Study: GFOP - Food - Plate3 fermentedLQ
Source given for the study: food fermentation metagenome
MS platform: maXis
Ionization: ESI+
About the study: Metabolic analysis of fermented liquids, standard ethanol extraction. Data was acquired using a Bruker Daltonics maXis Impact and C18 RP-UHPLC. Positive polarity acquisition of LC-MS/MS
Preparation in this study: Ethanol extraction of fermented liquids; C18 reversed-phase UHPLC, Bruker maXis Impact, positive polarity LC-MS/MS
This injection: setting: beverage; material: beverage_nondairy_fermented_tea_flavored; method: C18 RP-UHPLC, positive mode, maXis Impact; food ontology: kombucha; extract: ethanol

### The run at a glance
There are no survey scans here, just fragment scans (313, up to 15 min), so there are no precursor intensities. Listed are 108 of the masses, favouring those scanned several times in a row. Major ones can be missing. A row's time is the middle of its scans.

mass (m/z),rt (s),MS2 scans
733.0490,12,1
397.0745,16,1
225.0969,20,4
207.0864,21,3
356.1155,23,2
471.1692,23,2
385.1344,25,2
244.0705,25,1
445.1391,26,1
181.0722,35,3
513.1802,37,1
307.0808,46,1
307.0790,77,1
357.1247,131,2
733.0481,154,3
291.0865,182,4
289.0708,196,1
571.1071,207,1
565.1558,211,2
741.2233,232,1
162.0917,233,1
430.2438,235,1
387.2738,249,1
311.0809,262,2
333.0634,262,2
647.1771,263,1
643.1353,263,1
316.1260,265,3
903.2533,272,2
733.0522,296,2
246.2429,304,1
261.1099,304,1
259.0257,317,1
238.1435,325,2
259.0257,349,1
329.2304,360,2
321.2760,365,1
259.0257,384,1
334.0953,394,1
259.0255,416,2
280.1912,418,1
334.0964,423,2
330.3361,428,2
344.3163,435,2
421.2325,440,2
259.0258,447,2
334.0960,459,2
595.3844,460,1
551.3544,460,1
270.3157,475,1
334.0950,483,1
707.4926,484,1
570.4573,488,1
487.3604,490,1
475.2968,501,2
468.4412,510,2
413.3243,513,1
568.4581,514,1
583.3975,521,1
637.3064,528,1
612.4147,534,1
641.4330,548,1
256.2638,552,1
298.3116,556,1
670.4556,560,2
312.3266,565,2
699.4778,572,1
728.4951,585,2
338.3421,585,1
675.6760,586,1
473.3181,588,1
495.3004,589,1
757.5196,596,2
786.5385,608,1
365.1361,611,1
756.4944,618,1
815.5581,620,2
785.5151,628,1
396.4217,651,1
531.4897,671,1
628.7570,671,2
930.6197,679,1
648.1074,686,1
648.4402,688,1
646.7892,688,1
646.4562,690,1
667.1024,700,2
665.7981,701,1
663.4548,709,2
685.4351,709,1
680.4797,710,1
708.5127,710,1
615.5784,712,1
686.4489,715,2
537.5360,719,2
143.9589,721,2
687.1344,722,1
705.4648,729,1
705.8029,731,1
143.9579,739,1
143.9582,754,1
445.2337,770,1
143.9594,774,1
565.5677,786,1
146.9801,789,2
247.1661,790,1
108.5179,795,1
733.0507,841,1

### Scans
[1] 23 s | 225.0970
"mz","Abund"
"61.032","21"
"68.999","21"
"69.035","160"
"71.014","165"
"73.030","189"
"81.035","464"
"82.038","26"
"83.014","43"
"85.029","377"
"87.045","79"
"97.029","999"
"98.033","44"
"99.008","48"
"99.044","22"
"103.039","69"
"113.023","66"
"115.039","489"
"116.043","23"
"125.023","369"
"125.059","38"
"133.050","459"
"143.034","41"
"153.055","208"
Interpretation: Likely formula C8H16O7 ([M+H]+, ion C8H17O7+).
Candidates for C8H16O7 [M+H]+, with the chance of each:
- ethyl (2R,3S,4R,5R)-2,3,4,5,6-pentahydroxyhexanoate, CCOC(=O)C(O)C(O)C(O)C(O)CO (in silico) (0.14)
- 3-ethylperoxy-2,4,5,6-tetrahydroxyhexanal, CCOOC(C(O)C=O)C(O)C(O)CO (0.03)
- CCOCC(O)C(O)C(O)C(O)C(=O)O (in silico) (0.03)
- not listed (0.80)
Assigned peaks:
- m/z 71.014 C3H3O2+
- m/z 81.035 C5H5O+
- m/z 85.029 C4H5O2+
- m/z 87.045 C4H7O2+
- m/z 97.029 C5H5O2+
- m/z 99.008 C4H3O3+
- m/z 103.039 C4H7O3+
- m/z 113.023 C5H5O3+
- m/z 115.039 C5H7O3+
- m/z 125.023 C6H5O3+
- m/z 133.050 C5H9O4+
- m/z 143.034 C6H7O4+
- m/z 153.055 C8H9O3+

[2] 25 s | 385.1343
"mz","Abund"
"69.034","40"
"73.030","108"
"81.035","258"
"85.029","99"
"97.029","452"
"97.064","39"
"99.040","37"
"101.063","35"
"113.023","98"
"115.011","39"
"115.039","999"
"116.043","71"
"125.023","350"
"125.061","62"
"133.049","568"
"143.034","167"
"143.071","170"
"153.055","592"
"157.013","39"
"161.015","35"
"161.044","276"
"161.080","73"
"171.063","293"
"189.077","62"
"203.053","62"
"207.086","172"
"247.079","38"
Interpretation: Likely formula C14H24O12 ([M+H]+, ion C14H25O12+).
Assigned peaks:
- m/z 69.034 C4H5O+
- m/z 85.029 C4H5O2+
- m/z 97.029 C5H5O2+
- m/z 113.023 C5H5O3+
- m/z 115.039 C5H7O3+
- m/z 125.023 C6H5O3+
- m/z 133.049 C5H9O4+
- m/z 143.034 C6H7O4+
- m/z 143.071 C7H11O3+
- m/z 153.055 C8H9O3+
- m/z 161.044 C6H9O5+
- m/z 161.080 C7H13O4+
- m/z 189.077 C8H13O5+
- m/z 207.086 C8H15O6+

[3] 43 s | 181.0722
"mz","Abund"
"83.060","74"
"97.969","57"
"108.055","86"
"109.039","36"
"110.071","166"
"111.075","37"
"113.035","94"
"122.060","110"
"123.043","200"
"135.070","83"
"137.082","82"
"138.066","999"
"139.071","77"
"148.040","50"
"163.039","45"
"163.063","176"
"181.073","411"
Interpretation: [M+H]+ of Theobromine (C7H8N4O2); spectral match. Cn1cnc2c1c(=O)[nH]c(=O)n2C.
Assigned peaks:
- m/z 83.060 C4H7N2+
- m/z 108.055 C5H6N3+
- m/z 110.071 C5H8N3+
- m/z 113.035 C4H5N2O2+
- m/z 137.082 C6H9N4+
- m/z 138.066 C6H8N3O+
- m/z 181.073 C7H9N4O2+ (precursor)

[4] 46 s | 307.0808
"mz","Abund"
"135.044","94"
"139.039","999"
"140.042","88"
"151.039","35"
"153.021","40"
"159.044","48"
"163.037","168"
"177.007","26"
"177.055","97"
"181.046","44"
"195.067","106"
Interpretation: [M+H]+, C15H14O7, Oc1cc(O)c2c(c1)OC(c1cc(O)c(O)c(O)c1)C(O)C2, Epigallocatechin [level 2] No standard was run, so an isomer is possible.
Assigned peaks:
- m/z 135.044 C8H7O2+
- m/z 139.039 C7H7O3+
- m/z 151.039 C8H7O3+
- m/z 159.044 C10H7O2+
- m/z 177.055 C10H9O3+

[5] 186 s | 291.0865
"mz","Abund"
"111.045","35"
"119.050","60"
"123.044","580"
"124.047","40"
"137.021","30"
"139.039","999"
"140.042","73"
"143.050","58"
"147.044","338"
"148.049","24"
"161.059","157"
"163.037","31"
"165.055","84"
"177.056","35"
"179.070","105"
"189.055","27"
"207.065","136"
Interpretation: Level 2: epicatechin | C15H14O6 | [M+H]+ | Oc1cc(C2Oc3cc(O)cc(O)c3CC2O)ccc1O Alternative with the same formula: 3`,4,4`,5,7-Pentahydroxyflavan (Oc1cc(O)c2c(c1)OC(c1ccc(O)c(O)c1)CC2O). Class: Phenylpropanoids and polyketides > Flavonoids.
Assigned peaks:
- m/z 119.050 C8H7O+
- m/z 123.044 C7H7O2+
- m/z 139.039 C7H7O3+
- m/z 143.050 C10H7O+
- m/z 147.044 C9H7O2+
- m/z 161.059 C10H9O2+
- m/z 165.055 C9H9O3+
- m/z 179.070 C10H11O3+
- m/z 189.055 C11H9O3+
- m/z 207.065 C11H11O4+

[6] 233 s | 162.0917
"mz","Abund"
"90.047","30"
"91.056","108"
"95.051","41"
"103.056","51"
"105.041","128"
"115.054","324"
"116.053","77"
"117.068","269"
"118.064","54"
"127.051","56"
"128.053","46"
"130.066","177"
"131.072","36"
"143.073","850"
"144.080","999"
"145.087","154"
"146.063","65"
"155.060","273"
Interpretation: [M+H]+ of C10H11NO, probably Indole-3-ethanol, OCCc1c[nH]c2ccccc12.
Candidates for C10H11NO [M+H]+, with the chance of each:
- Indole-3-ethanol, OCCc1c[nH]c2ccccc12 (0.76)
- not listed (0.24)
Assigned peaks:
- m/z 115.054 C9H7+
- m/z 118.064 C8H8N+
- m/z 130.066 C9H8N+ indolylmethyl (quinolinium)
- m/z 143.073 C10H9N+•
- m/z 144.080 C10H10N+

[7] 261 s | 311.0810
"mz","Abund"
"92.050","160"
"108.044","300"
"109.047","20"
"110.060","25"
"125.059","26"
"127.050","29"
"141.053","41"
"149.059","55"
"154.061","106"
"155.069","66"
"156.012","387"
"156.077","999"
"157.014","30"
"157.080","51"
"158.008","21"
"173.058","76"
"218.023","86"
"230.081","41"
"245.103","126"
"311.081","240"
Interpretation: [M+H]+ of C12H14N4O4S, probably Sulfadimethoxine, COc1cc(NS(=O)(=O)c2ccc(N)cc2)nc(OC)n1. Likely class: Benzene and substituted derivatives.
Candidates for C12H14N4O4S [M+H]+, with the chance of each:
- Sulfadimethoxine, COc1cc(NS(=O)(=O)c2ccc(N)cc2)nc(OC)n1 (0.79)
- sulphamoprine, COc1cc(OC)nc(NS(=O)(=O)c2ccc(N)cc2)n1 (0.09)
- Sulfadoxine, COc1ncnc(NS(=O)(=O)c2ccc(N)cc2)c1OC (0.05)
- not listed (0.07)
Assigned peaks:
- m/z 92.050 C6H6N+
- m/z 108.044 C6H6NO+
- m/z 149.059 C9H9O2+
- m/z 154.061 C6H8N3O2+
- m/z 156.012 C6H6NO2S+
- m/z 156.077 C6H10N3O2+
- m/z 218.023 C6H8N3O4S+
- m/z 245.103 C12H13N4O2+
- m/z 311.081 C12H15N4O4S+ (precursor)

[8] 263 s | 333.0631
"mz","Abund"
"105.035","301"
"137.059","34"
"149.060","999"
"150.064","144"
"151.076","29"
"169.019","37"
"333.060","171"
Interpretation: Elutes with scan 7, and together they fit one molecule, C12H14N4O4S, as [M+H]+ there and [M+Na]+ here. [M+Na]+ of C12H14N4O4S, probably Sulfadimethoxine, COc1cc(NS(=O)(=O)c2ccc(N)cc2)nc(OC)n1. Likely class: Benzene and substituted derivatives. This ion alone may not settle the call.
Assigned peaks:
- m/z 105.035 C7H5O+
- m/z 149.060 C9H9O2+
- m/z 333.060 C12H14N4NaO4S+ (precursor)

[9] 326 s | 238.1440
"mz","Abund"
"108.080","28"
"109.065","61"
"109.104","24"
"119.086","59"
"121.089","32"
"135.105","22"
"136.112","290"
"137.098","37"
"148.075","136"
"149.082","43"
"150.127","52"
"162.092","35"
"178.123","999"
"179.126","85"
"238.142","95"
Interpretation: Likely formula C13H19NO3 ([M+H]+, ion C13H20NO3+).
Assigned peaks:
- m/z 109.065 C7H9O+
- m/z 119.086 C9H11+
- m/z 136.112 C9H14N+
- m/z 148.075 C9H10NO+
- m/z 150.127 C10H16N+
- m/z 178.123 C11H16NO+
- m/z 238.142 C13H20NO3+ (precursor)

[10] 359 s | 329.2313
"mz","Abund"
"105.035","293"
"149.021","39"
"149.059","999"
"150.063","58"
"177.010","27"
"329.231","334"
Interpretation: Likely formula C18H32O5 ([M+H]+, ion C18H33O5+). A better scan would help confirm this.
Assigned peaks:
- m/z 105.035 C7H5O+
- m/z 149.059 C9H9O2+
- m/z 329.231 C18H33O5+ (precursor)

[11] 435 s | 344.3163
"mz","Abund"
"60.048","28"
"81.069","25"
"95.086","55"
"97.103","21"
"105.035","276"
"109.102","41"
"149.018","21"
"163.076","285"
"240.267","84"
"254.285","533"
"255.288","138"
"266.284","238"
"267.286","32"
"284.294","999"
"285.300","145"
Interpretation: Tentatively the lipid Cer 20:0;O2 (C20H41NO3, [M+H]+).
Assigned peaks:
- m/z 95.086 C7H11+
- m/z 109.102 C8H13+
- m/z 254.285 C17H36N+
- m/z 266.284 C18H36N+
- m/z 284.294 C18H38NO+

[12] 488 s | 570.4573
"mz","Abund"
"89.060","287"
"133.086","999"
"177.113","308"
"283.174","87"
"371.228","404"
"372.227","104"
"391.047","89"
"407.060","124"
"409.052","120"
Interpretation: Likely formula C29H60O9 ([M+NH4]+, ion C29H64NO9+). Likely class: Organooxygen compounds.
Candidates for C29H60O9 [M+NH4]+, with the chance of each:
- CCCCCCCCCCCC(C)OCCOCCOCCOCCOCCOCCOCCOCCO (0.26)
- CCCCCCCCCCCCCOCCOCCOCCOCCOCCOCCOCCOCCO (0.14)
- CCCCCCCCCCC(CC)OCCOCCOCCOCCOCCOCCOCCOCCO (in silico) (0.04)
- CCCCCCC(CCCCCC)OCCOCCOCCOCCOCCOCCOCCOCCO (in silico) (0.03)
- not listed (0.53)
Assigned peaks:
- m/z 89.060 C4H9O2+
- m/z 133.086 C6H13O3+
- m/z 177.113 C8H17O4+
- m/z 283.174 C12H27O7+
- m/z 371.228 C16H35O9+

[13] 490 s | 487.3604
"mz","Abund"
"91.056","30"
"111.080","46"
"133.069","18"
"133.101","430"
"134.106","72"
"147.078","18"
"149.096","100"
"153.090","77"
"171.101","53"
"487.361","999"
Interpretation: Likely formula C25H52O7 ([M+Na]+, ion C25H52NaO7+). This ion alone may not settle the call.
Assigned peaks:
- m/z 111.080 C7H11O+
- m/z 133.101 C10H13+
- m/z 149.096 C10H13O+
- m/z 153.090 C9H13O2+
- m/z 171.101 C9H15O3+
- m/z 487.361 C25H52NaO7+ (precursor)

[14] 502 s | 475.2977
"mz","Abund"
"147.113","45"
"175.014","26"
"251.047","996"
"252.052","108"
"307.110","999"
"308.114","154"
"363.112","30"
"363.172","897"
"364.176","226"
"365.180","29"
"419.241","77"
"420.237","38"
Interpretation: Likely formula C28H43O4P ([M+H]+, ion C28H44O4P+).
Assigned peaks:
- m/z 251.047 C12H12O4P+
- m/z 307.110 C16H20O4P+
- m/z 363.172 C20H28O4P+

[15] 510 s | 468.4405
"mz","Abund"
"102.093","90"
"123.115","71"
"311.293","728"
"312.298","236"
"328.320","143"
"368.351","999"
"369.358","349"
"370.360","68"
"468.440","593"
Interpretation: [M+H]+ of C29H57NO3; a weak lead is CCCCCCCCCCCCCCCCCC(=O)OCCN1C(C)(C)CC(O)CC1(C)C or something close to it.
Assigned peaks:
- m/z 311.293 C20H39O2+
- m/z 328.320 C20H42NO2+
- m/z 368.351 C23H46NO2+
- m/z 468.440 C29H58NO3+ (precursor)

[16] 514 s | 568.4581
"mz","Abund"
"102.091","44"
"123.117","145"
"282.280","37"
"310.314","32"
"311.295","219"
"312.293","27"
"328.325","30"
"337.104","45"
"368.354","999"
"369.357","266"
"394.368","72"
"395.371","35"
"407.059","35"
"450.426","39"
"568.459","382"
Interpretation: Likely formula C33H61NO6 ([M+H]+, ion C33H62NO6+).
Candidates for C33H61NO6 [M+H]+, with the chance of each:
- CCCCCCCCCCCCCCCCCC(=O)OCCN1C(C)(C)CC(OC(=O)CCC(=O)O)CC1(C)C (in silico) (0.21)
- not listed (0.79)
Assigned peaks:
- m/z 102.091 C5H12NO+
- m/z 123.117 C9H15+
- m/z 311.295 C20H39O2+
- m/z 368.354 C23H46NO2+
- m/z 394.368 C25H48NO2+
- m/z 568.459 C33H62NO6+ (precursor)

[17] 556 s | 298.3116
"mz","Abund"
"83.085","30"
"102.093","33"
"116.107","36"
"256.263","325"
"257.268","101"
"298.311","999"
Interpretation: Likely formula C19H39NO ([M+H]+, ion C19H40NO+). A better scan would help confirm this.
Assigned peaks:
- m/z 83.085 C6H11+
- m/z 116.107 C6H14NO+
- m/z 256.263 C16H34NO+
- m/z 298.311 C19H40NO+ (precursor)

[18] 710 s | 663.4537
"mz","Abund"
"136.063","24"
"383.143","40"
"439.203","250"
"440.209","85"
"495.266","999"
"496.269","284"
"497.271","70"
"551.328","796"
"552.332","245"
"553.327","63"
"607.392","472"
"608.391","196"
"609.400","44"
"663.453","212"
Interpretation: Neutral formula C42H63O4P ([M+H]+); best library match Tris(2,4-di-tert-butylphenyl)phosphate, SMILES CC(C)(C)c1ccc(OP(=O)(Oc2ccc(C(C)(C)C)cc2C(C)(C)C)Oc2ccc(C(C)(C)C)cc2C(C)(C)C)c(C(C)(C)C)c1. Stereochemistry is not determined. Compound class: Organic acids and derivatives > Organic phosphoric acids and derivatives.
Assigned peaks:
- m/z 383.143 C22H24O4P+
- m/z 439.203 C26H32O4P+
- m/z 495.266 C30H40O4P+
- m/z 551.328 C34H48O4P+
- m/z 607.392 C38H56O4P+
- m/z 663.453 C42H64O4P+ (precursor)

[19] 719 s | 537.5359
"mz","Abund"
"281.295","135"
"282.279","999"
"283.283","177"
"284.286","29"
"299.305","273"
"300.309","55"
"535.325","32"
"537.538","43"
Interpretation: [M+H]+ of C34H68N2O2; a weak lead is N-[2-(hexadecanoylamino)ethyl]hexadecanamide, CCCCCCCCCCCCCCCC(=O)NCCNC(=O)CCCCCCCCCCCCCCC or something close to it. Likely class: Fatty Acyls.
Assigned peaks:
- m/z 281.295 C18H37N2+
- m/z 282.279 C18H36NO+
- m/z 299.305 C18H39N2O+
- m/z 537.538 C34H69N2O2+ (precursor)

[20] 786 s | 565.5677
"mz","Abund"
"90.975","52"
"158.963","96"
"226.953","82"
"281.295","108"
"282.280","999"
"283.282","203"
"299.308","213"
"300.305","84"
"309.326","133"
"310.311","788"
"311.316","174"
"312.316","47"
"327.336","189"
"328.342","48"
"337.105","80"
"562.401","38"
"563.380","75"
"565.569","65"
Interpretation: [M+H]+ of C36H72N2O2; a weak lead is N-[2-(hexadecanoylamino)ethyl]octadecanamide, CCCCCCCCCCCCCCCCCC(=O)NCCNC(=O)CCCCCCCCCCCCCCC or something close to it. A better scan would help confirm this.
Assigned peaks:
- m/z 281.295 C18H37N2+
- m/z 282.280 C18H36NO+
- m/z 309.326 C20H41N2+
- m/z 310.311 C20H40NO+
- m/z 327.336 C20H43N2O+
- m/z 565.569 C36H73N2O2+ (precursor)

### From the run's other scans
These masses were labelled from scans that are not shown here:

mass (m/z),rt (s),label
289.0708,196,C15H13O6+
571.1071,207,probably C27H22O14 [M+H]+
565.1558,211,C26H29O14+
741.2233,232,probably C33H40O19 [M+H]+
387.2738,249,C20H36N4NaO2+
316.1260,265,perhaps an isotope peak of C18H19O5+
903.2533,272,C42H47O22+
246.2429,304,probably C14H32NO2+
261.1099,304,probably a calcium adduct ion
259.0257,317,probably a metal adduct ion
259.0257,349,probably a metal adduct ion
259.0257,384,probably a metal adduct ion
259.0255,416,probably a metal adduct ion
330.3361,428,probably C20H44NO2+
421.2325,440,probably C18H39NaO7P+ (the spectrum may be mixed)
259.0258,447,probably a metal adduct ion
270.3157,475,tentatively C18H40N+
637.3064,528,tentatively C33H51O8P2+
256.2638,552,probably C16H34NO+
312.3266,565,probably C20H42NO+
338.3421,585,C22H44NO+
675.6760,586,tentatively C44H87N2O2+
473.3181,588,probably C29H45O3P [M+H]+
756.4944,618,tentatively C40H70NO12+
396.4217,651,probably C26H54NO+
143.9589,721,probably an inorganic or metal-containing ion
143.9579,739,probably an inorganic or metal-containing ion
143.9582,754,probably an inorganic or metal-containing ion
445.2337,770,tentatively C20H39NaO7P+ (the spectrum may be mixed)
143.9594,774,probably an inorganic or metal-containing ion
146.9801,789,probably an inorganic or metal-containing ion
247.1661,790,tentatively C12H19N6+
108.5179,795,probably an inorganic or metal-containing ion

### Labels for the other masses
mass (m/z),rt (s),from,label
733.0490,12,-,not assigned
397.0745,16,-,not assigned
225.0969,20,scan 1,probably C8H16O7 [M+H]+
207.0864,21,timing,probably [M+H-H2O]+ of the molecule that gives 225.0969 (C8H16O7)
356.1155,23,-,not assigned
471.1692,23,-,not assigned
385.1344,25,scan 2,probably C14H24O12 [M+H]+
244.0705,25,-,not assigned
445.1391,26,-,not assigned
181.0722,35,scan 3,"putatively Theobromine, C7H8N4O2 [M+H]+"
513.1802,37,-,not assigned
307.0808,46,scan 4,"putatively Epigallocatechin, C15H14O7 [M+H]+"
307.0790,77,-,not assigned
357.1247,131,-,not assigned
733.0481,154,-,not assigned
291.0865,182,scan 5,"putatively epicatechin or an isomer, C15H14O6 [M+H]+"
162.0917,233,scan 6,"likely Indole-3-ethanol, C10H11NO [M+H]+"
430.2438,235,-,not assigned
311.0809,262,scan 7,"likely Sulfadimethoxine, C12H14N4O4S [M+H]+, often an added standard"
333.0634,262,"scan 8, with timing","probably [M+Na]+ of the molecule that gives 311.0809 (likely Sulfadimethoxine), often an added standard"
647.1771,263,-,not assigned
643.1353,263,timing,"probably [2M+Na]+ of the molecule that gives 311.0809 (likely Sulfadimethoxine), often an added standard"
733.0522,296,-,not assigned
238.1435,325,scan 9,probably C13H19NO3 [M+H]+
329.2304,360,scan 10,probably C18H32O5 [M+H]+
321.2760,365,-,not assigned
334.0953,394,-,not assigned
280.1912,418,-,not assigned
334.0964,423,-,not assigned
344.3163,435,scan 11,"tentatively Cer 20:0;O2, C20H41NO3 [M+H]+"
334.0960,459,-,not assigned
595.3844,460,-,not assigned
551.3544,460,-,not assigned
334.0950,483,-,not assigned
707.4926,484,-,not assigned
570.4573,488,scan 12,probably C29H60O9 [M+NH4]+
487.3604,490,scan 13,probably C25H52O7 [M+Na]+
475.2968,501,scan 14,probably C28H43O4P [M+H]+
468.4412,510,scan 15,"tentatively CCCCCCCCCCCCCCCCCC(=O)OCCN1C(C)(C)CC(O)CC1(C)C or an isomer, C29H57NO3 [M+H]+, usually a lab contaminant"
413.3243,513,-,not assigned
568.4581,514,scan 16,probably C33H61NO6 [M+H]+
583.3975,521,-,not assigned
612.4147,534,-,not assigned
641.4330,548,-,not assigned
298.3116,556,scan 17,probably C19H39NO [M+H]+
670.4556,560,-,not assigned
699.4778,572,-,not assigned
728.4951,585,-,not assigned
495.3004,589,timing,probably [M+Na]+ of the molecule that gives 473.3181 (C29H45O3P)
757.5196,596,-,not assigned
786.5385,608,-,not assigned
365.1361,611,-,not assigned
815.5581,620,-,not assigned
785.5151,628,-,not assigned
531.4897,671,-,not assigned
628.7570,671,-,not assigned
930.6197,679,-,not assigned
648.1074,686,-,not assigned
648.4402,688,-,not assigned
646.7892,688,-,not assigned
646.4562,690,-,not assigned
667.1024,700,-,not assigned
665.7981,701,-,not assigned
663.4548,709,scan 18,"putatively Tris(2,4-di-tert-butylphenyl)phosphate, C42H63O4P [M+H]+, usually a lab contaminant"
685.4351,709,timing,"probably [M+Na]+ of the molecule that gives 663.4548 (putatively Tris(2,4-di-tert-butylphenyl)phosphate), usually a lab contaminant"
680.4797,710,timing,"probably [M+NH4]+ of the molecule that gives 663.4548 (putatively Tris(2,4-di-tert-butylphenyl)phosphate), usually a lab contaminant"
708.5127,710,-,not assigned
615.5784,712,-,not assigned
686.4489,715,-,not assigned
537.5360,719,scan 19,"tentatively N-[2-(hexadecanoylamino)ethyl]hexadecanamide or an isomer, C34H68N2O2 [M+H]+, usually a lab contaminant"
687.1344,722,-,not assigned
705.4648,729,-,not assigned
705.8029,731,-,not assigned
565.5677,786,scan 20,"tentatively N-[2-(hexadecanoylamino)ethyl]octadecanamide or an isomer, C36H72N2O2 [M+H]+, usually a lab contaminant"
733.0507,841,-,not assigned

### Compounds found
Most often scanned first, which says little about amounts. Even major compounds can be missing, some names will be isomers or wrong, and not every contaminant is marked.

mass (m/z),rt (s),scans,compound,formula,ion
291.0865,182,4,putatively epicatechin or an isomer,C15H14O6,[M+H]+
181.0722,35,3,putatively Theobromine,C7H8N4O2,[M+H]+
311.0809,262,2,"likely Sulfadimethoxine, often an added standard",C12H14N4O4S,[M+H]+
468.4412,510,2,"tentatively CCCCCCCCCCCCCCCCCC(=O)OCCN1C(C)(C)CC(O)CC1(C)C or an isomer, usually a lab contaminant",C29H57NO3,[M+H]+
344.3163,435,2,tentatively Cer 20:0;O2,C20H41NO3,[M+H]+
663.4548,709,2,"putatively Tris(2,4-di-tert-butylphenyl)phosphate, usually a lab contaminant",C42H63O4P,[M+H]+
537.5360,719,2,"tentatively N-[2-(hexadecanoylamino)ethyl]hexadecanamide or an isomer, usually a lab contaminant",C34H68N2O2,[M+H]+
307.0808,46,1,putatively Epigallocatechin,C15H14O7,[M+H]+
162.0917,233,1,likely Indole-3-ethanol,C10H11NO,[M+H]+
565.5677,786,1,"tentatively N-[2-(hexadecanoylamino)ethyl]octadecanamide or an isomer, usually a lab contaminant",C36H72N2O2,[M+H]+